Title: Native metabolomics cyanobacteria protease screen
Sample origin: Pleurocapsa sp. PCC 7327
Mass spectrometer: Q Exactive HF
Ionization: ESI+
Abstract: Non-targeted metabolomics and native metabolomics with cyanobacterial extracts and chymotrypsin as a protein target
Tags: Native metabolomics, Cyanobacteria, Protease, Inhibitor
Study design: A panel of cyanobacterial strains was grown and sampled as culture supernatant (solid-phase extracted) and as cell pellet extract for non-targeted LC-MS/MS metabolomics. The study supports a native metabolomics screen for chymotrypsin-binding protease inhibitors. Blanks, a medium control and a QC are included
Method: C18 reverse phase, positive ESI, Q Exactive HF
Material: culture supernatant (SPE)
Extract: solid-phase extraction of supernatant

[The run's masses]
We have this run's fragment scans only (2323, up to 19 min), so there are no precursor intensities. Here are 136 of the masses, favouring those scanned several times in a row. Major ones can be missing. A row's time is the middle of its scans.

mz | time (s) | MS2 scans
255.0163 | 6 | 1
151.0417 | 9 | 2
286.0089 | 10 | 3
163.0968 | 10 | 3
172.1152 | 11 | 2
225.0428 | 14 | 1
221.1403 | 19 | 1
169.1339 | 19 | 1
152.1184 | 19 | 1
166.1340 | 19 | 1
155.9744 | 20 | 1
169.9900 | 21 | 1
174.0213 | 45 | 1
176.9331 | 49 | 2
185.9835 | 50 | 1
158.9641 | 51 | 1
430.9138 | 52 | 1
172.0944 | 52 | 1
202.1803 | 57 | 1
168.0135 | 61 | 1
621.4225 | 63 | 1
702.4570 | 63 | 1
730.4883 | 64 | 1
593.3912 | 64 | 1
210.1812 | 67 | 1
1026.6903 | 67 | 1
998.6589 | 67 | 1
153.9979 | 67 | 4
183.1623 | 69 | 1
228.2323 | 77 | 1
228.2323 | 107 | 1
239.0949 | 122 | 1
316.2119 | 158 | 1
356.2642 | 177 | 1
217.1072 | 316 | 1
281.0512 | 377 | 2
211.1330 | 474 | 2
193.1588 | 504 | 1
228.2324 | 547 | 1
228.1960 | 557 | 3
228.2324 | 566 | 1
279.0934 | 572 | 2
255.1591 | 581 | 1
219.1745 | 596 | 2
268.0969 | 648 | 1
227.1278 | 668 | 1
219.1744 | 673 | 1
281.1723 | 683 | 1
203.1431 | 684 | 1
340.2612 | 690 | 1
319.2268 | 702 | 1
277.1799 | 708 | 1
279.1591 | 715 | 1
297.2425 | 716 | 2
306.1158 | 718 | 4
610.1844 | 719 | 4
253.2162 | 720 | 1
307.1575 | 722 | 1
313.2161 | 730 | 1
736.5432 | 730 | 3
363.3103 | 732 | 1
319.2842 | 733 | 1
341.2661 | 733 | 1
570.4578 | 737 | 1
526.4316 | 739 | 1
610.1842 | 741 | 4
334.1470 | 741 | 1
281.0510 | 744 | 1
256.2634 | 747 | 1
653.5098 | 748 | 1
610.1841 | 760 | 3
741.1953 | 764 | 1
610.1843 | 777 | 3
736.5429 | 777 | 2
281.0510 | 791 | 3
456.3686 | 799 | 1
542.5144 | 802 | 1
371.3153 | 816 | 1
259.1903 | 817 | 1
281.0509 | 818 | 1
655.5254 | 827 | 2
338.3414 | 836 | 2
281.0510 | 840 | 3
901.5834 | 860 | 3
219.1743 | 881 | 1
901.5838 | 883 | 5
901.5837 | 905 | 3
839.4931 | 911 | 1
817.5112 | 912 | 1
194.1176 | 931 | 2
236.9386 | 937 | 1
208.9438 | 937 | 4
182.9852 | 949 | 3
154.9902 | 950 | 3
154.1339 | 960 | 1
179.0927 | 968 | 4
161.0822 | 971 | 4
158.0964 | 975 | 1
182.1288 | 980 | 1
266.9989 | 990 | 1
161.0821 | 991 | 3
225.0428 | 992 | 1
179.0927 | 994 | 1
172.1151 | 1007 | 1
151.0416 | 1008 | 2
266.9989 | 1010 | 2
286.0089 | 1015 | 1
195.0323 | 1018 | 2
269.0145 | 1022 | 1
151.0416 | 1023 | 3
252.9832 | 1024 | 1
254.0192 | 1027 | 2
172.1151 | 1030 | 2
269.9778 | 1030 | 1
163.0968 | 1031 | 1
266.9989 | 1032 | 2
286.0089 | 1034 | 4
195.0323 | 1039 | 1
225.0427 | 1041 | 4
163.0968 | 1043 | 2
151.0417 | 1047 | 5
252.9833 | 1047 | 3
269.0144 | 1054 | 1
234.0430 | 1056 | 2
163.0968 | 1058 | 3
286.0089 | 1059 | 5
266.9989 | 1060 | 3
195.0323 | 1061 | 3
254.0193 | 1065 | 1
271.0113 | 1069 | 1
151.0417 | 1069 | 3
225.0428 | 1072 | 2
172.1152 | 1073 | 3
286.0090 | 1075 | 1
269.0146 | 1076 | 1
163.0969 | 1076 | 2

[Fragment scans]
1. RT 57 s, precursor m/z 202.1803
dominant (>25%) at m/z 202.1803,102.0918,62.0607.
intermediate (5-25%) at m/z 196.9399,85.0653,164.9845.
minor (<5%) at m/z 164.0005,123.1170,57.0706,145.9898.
Likely 4-Hydroxy-1-(2-hydroxyethyl)-2,2,6,6-tetramethylpiperidine, CC1(C)CC(O)CC(C)(C)N1CCO (C11H23NO2, [M+H]+). Likely class: Piperidines.
Possible structures for C11H23NO2 [M+H]+ (probability): 4-Hydroxy-1-(2-hydroxyethyl)-2,2,6,6-tetramethylpiperidine, CC1(C)CC(O)CC(C)(C)N1CCO 0.77; 1-(2-hydroxyethyl)-2,2,5,6-tetramethylpiperidin-4-ol, CC1C(O)CC(C)(C)N(CCO)C1C 0.04; 1-(2-hydroxyethyl)-2,2,5,5-tetramethylpiperidin-4-ol, CC1(C)CN(CCO)C(C)(C)CC1O 0.04; other 0.15

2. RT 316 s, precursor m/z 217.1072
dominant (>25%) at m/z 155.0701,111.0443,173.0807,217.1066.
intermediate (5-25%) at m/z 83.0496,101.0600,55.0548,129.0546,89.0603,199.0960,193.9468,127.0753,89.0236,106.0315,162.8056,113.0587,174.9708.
Mass differences fit C6H10O5 to 55.0548. [M+H]+ of C10H16O5; best candidate, uncertain: Lactone G (AA-DEG), O=C1CCCCC(=O)OCCOCCO1.
Possible structures for C10H16O5 [M+H]+ (probability): Lactone G (AA-DEG), O=C1CCCCC(=O)OCCOCCO1 0.61; other 0.39

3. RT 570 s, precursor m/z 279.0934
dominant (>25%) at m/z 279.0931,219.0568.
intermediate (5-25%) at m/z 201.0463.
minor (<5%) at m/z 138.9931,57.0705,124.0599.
Mass differences fit C6H6 to 201.0463. Best structure, with high confidence: Triphenylphosphine oxide, O=P(c1ccccc1)(c1ccccc1)c1ccccc1 (C18H15OP, [M+H]+).

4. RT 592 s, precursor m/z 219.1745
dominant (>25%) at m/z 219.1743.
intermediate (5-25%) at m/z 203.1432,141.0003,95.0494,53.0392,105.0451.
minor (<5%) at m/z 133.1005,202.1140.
Likely formula C15H22O ([M+H]+, ion C15H23O+).

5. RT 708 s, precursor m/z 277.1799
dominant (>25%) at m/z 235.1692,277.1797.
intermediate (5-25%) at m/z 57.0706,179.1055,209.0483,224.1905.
Mass differences fit C2H2O to 235.1692. Tentatively (2,6-ditert-butyl-4-formylphenyl) acetate, CC(=O)Oc1c(C(C)(C)C)cc(C=O)cc1C(C)(C)C or a related isomer (C17H24O3, [M+H]+).
Possible structures for C17H24O3 [M+H]+ (probability): (2,6-ditert-butyl-4-formylphenyl) acetate, CC(=O)Oc1c(C(C)(C)C)cc(C=O)cc1C(C)(C)C 0.21; (2,4-ditert-butyl-6-formylphenyl) acetate, CC(=O)Oc1c(C=O)cc(C(C)(C)C)cc1C(C)(C)C 0.05; (3,6-ditert-butyl-2-formylphenyl) acetate, CC(=O)Oc1c(C(C)(C)C)ccc(C(C)(C)C)c1C=O 0.03; CC(=O)OC=C1C=C(C(C)(C)C)C(=O)C(C(C)(C)C)=C1 0.03; other 0.68

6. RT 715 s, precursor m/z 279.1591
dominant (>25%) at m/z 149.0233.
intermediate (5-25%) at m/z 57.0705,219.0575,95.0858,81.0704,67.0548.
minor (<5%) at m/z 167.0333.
Fragments: 149.0233 C8H5O3+, 57.0705 C4H9+. Tentatively Dibutyl phthalate, CCCCOC(=O)c1ccccc1C(=O)OCCCC or a related isomer (C16H22O4, [M+H]+).

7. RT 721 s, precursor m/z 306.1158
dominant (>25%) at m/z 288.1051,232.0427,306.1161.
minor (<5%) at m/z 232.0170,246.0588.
Assigned product ions: 288.1051 C16H18NO2S+, 246.0588 C13H12NO2S+, 232.0427 C12H10NO2S+. Likely formula C16H19NO3S ([M+H]+, ion C16H20NO3S+).

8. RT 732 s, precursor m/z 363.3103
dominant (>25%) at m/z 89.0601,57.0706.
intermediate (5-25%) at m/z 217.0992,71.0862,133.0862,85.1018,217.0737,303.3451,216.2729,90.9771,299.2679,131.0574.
Peaks explained: 85.1018 C6H13+, 71.0862 C5H11+, 57.0706 C4H9+. Likely 3,6,9,12-Tetraoxatetracosan-1-ol, CCCCCCCCCCCCOCCOCCOCCOCCO or a close isomer (C20H42O5, [M+H]+).

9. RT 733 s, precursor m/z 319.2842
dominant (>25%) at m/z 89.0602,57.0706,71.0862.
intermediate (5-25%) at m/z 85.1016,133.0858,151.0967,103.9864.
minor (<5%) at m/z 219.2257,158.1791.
Triethylene Glycol Monododecyl Ether, C18H38O4, [M+H]+, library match (level 2). SMILES CCCCCCCCCCCCOCCOCCOCCO The spectrum does not place double bonds or branches.

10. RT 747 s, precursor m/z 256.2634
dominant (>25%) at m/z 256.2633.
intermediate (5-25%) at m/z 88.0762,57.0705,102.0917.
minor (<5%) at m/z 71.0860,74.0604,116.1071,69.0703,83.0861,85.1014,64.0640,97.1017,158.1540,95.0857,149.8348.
Putatively Palmitamide (C16H33NO, [M+H]+): CCCCCCCCCCCCCCCC(N)=O Chain isomers are possible.

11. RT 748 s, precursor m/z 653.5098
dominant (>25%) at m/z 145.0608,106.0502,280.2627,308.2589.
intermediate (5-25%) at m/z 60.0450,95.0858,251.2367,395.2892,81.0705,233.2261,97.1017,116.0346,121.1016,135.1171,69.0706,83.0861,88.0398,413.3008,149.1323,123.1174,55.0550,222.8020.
Tentatively CCCCCC=CCCCCCCCC(=O)OC(CCCCCCCC)CCCCCCCC(=O)NCC(=O)NC(CO)C(=O)O or a related isomer (C37H68N2O7, [M+H]+). Likely class: Carboxylic acids and derivatives.

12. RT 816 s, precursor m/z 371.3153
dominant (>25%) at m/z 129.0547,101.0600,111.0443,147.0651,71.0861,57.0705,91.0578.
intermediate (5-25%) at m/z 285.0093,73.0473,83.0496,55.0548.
Di(2-ethylhexyl) adipate, C22H42O4, [M+H]+, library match (level 2). SMILES CCCCC(CC)COC(=O)CCCCC(=O)OCC(CC)CCCC

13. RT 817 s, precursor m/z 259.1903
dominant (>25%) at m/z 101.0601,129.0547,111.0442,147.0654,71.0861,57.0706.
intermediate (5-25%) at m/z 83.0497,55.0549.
Peaks explained: 147.0654 C6H11O4+, 129.0547 C6H9O3+, 111.0442 C6H7O2+, 101.0601 C5H9O2+, 71.0861 C5H11+, 57.0706 C4H9+. Likely Mono(2-ethylhexyl) adipate, CCCCC(CC)COC(=O)CCCCC(=O)O or a close isomer (C14H26O4, [M+H]+). Likely class: Fatty Acyls.
Possible structures for C14H26O4 [M+H]+ (probability): Mono(2-ethylhexyl) adipate, CCCCC(CC)COC(=O)CCCCC(=O)O 0.40; Diisobutyl adipate, CC(C)COC(=O)CCCCC(=O)OCC(C)C 0.04; other 0.56

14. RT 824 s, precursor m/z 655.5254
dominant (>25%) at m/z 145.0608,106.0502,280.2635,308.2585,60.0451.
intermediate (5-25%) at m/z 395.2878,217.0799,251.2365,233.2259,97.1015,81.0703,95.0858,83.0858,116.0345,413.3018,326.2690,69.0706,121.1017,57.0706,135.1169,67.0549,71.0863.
Peaks explained: 280.2635 C18H34NO+, 145.0608 C5H9N2O3+, 106.0502 C3H8NO3+. Likely formula C37H70N2O7 ([M+H]+, ion C37H71N2O7+).

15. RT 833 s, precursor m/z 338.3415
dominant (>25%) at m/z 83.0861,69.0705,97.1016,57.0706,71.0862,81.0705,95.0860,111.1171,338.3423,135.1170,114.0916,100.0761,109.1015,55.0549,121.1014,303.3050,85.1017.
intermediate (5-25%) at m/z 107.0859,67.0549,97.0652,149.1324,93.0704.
Mass differences fit H2O + NH3 to 303.3050. Assigned ions: 83.0861 C6H11+, 69.0705 C5H9+. Likely formula C22H43NO ([M+H]+, ion C22H44NO+). Likely class: Fatty Acyls.

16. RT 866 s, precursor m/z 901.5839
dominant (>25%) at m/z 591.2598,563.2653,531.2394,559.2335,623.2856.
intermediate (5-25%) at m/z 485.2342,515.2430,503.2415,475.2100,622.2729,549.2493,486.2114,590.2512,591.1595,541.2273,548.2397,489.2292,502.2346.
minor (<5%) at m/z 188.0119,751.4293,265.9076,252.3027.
Fragments: 591.2598 C35H35N4O5+, 563.2653 C34H35N4O4+, 549.2493 C33H33N4O4+, 531.2394 C33H31N4O3+, 502.2346 C29H32N3O5+. Likely formula C56H76N4O6 ([M+H]+, ion C56H77N4O6+). Likely class: Tetrapyrroles and derivatives.

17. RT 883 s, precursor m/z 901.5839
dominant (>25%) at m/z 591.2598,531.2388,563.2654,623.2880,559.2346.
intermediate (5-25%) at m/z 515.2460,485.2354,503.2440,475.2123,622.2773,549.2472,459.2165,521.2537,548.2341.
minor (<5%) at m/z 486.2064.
Assigned product ions: 591.2598 C35H35N4O5+, 531.2388 C33H31N4O3+. Likely formula C56H76N4O6 ([M+H]+, ion C56H77N4O6+). Likely class: Tetrapyrroles and derivatives.

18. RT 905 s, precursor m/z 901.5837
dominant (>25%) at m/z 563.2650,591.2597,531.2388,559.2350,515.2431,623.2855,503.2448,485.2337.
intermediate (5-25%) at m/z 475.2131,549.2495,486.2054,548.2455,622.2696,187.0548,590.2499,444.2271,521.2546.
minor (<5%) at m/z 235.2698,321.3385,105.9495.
Likely formula C56H76N4O6 ([M+H]+, ion C56H77N4O6+). Likely class: Tetrapyrroles and derivatives.

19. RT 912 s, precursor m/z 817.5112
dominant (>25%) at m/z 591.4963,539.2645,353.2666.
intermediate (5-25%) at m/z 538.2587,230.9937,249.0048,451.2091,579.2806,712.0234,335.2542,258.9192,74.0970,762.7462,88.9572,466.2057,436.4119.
A weak lead: SQDG 32:0, C41H78O12S, [M+Na]+. This ion alone may not settle the call.

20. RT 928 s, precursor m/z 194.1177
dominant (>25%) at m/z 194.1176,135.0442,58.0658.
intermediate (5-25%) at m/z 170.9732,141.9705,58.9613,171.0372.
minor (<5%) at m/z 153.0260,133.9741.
Mass differences fit C3H9N to 135.0442. Likely formula C11H15NO2 ([M+H]+, ion C11H16NO2+). This scan alone may not settle the call.
Possible structures for C11H15NO2 [M+H]+ (probability): 1,3-Benzodioxolylbutanamine, CCC(N)Cc1ccc2c(c1)OCO2 0.08; CNC(C)Cc1cccc(C(=O)O)c1 (in silico) 0.06; 3-[[ethyl(methyl)amino]methyl]benzoic acid, CCN(C)Cc1cccc(C(=O)O)c1 0.04; other 0.82

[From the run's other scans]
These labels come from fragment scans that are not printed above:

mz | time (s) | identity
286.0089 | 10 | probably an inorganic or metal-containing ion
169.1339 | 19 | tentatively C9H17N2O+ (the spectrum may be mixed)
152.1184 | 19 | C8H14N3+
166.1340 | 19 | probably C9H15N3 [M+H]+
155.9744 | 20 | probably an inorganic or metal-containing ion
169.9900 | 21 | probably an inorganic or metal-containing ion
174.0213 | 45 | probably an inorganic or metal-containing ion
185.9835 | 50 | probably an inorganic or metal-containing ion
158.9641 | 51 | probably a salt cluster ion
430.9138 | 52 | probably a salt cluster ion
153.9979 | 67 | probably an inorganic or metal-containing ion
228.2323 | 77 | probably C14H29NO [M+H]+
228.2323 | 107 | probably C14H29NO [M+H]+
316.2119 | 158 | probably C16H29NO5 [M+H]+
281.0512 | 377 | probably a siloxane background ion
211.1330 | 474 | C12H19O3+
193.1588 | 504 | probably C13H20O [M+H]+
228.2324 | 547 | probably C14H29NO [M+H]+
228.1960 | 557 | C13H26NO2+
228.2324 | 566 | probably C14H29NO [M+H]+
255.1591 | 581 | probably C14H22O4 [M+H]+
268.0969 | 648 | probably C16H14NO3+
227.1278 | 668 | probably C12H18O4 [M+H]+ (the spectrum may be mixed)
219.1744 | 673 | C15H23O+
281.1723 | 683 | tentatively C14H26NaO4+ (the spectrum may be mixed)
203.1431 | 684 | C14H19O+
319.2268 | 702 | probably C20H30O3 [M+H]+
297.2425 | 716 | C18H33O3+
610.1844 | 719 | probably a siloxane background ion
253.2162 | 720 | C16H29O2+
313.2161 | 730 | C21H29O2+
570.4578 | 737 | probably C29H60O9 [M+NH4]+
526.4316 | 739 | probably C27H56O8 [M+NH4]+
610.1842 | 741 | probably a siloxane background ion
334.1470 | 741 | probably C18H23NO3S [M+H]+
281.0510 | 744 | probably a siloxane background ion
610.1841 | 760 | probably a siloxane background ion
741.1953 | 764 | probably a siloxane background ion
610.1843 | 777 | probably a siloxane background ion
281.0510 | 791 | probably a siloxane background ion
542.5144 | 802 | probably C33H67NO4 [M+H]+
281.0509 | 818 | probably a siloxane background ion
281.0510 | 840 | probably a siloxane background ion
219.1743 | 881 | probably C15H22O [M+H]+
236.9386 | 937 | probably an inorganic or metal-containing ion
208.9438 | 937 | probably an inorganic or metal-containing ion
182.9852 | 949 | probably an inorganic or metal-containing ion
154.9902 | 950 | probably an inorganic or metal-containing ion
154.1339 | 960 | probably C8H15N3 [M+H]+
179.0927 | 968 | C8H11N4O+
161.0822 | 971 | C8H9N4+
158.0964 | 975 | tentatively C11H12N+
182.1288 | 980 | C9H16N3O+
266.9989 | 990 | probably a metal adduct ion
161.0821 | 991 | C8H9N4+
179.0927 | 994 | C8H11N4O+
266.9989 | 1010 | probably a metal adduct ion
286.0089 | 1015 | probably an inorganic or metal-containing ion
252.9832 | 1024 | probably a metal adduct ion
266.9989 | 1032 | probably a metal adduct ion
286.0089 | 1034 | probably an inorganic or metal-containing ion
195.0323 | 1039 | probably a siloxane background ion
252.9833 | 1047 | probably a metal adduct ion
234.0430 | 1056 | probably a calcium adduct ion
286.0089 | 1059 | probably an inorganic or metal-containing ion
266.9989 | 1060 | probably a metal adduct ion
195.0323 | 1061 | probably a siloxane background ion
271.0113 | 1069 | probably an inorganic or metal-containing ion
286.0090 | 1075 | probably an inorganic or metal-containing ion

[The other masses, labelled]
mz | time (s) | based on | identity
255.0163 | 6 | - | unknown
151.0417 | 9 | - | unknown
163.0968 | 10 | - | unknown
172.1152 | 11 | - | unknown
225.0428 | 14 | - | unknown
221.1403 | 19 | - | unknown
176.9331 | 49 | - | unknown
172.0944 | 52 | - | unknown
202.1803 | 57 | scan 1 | likely 4-Hydroxy-1-(2-hydroxyethyl)-2,2,6,6-tetramethylpiperidine, C11H23NO2 [M+H]+, usually a lab contaminant
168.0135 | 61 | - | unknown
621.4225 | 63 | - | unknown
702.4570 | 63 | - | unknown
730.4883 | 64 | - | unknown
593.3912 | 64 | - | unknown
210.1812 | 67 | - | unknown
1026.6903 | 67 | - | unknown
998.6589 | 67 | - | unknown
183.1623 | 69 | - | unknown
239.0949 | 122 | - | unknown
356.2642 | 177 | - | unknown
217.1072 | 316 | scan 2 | tentatively Lactone G (AA-DEG), C10H16O5 [M+H]+, usually a lab contaminant
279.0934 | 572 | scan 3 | likely Triphenylphosphine oxide, C18H15OP [M+H]+, usually a lab contaminant
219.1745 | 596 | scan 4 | probably C15H22O [M+H]+
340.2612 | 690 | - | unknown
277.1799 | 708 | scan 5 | tentatively (2,6-ditert-butyl-4-formylphenyl) acetate or an isomer, C17H24O3 [M+H]+, usually a lab contaminant
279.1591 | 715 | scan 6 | tentatively Dibutyl phthalate or an isomer, C16H22O4 [M+H]+, usually a lab contaminant
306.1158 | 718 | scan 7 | probably C16H19NO3S [M+H]+
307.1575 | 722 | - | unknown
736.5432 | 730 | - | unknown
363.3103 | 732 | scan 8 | likely 3,6,9,12-Tetraoxatetracosan-1-ol or an isomer, C20H42O5 [M+H]+, usually a lab contaminant
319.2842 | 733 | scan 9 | putatively Triethylene Glycol Monododecyl Ether or an isomer, C18H38O4 [M+H]+, usually a lab contaminant
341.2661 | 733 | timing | probably [M+Na]+ of the molecule that gives 319.2842 (putatively Triethylene Glycol Monododecyl Ether or an isomer), usually a lab contaminant
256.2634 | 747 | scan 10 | putatively Palmitamide or an isomer, C16H33NO [M+H]+, usually a lab contaminant
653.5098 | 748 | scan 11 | tentatively CCCCCC=CCCCCCCCC(=O)OC(CCCCCCCC)CCCCCCCC(=O)NCC(=O)NC(CO)C(=O)O or an isomer, C37H68N2O7 [M+H]+
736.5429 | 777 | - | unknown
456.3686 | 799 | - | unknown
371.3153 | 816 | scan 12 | putatively Di(2-ethylhexyl) adipate, C22H42O4 [M+H]+, usually a lab contaminant
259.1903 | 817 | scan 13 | likely Mono(2-ethylhexyl) adipate or an isomer, C14H26O4 [M+H]+, usually a lab contaminant
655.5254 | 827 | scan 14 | probably C37H70N2O7 [M+H]+
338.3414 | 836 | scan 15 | probably C22H43NO [M+H]+
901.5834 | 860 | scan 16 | probably C56H76N4O6 [M+H]+
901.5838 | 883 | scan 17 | probably C56H76N4O6 [M+H]+
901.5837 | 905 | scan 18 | probably C56H76N4O6 [M+H]+
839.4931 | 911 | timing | probably [M+2Na-H]+ of the molecule that gives 817.5112 (tentatively SQDG 32:0)
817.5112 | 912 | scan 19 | tentatively SQDG 32:0, C41H78O12S [M+Na]+
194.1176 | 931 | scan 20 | probably C11H15NO2 [M+H]+
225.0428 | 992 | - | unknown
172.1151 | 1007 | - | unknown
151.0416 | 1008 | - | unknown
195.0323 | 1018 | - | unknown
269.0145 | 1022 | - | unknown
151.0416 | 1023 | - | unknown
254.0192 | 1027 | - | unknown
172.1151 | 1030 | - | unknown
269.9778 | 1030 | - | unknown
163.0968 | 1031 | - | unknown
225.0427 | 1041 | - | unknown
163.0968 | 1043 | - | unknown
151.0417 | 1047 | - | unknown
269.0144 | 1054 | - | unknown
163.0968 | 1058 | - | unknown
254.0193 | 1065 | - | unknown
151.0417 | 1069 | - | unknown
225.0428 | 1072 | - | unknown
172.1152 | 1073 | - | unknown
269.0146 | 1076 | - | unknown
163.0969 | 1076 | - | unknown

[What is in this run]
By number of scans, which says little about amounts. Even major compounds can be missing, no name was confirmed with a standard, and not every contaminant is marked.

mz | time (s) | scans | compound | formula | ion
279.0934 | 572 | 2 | likely Triphenylphosphine oxide, usually a lab contaminant | C18H15OP | [M+H]+
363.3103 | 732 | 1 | likely 3,6,9,12-Tetraoxatetracosan-1-ol or an isomer, usually a lab contaminant | C20H42O5 | [M+H]+
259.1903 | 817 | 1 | likely Mono(2-ethylhexyl) adipate or an isomer, usually a lab contaminant | C14H26O4 | [M+H]+
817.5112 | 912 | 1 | tentatively SQDG 32:0 | C41H78O12S | [M+Na]+
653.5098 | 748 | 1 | tentatively CCCCCC=CCCCCCCCC(=O)OC(CCCCCCCC)CCCCCCCC(=O)NCC(=O)NC(CO)C(=O)O or an isomer | C37H68N2O7 | [M+H]+
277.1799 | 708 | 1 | tentatively (2,6-ditert-butyl-4-formylphenyl) acetate or an isomer, usually a lab contaminant | C17H24O3 | [M+H]+
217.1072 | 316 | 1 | tentatively Lactone G (AA-DEG), usually a lab contaminant | C10H16O5 | [M+H]+
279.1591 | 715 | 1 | tentatively Dibutyl phthalate or an isomer, usually a lab contaminant | C16H22O4 | [M+H]+
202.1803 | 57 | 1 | likely 4-Hydroxy-1-(2-hydroxyethyl)-2,2,6,6-tetramethylpiperidine, usually a lab contaminant | C11H23NO2 | [M+H]+
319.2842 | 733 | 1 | putatively Triethylene Glycol Monododecyl Ether or an isomer, usually a lab contaminant | C18H38O4 | [M+H]+
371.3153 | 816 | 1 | putatively Di(2-ethylhexyl) adipate, usually a lab contaminant | C22H42O4 | [M+H]+
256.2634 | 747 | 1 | putatively Palmitamide or an isomer, usually a lab contaminant | C16H33NO | [M+H]+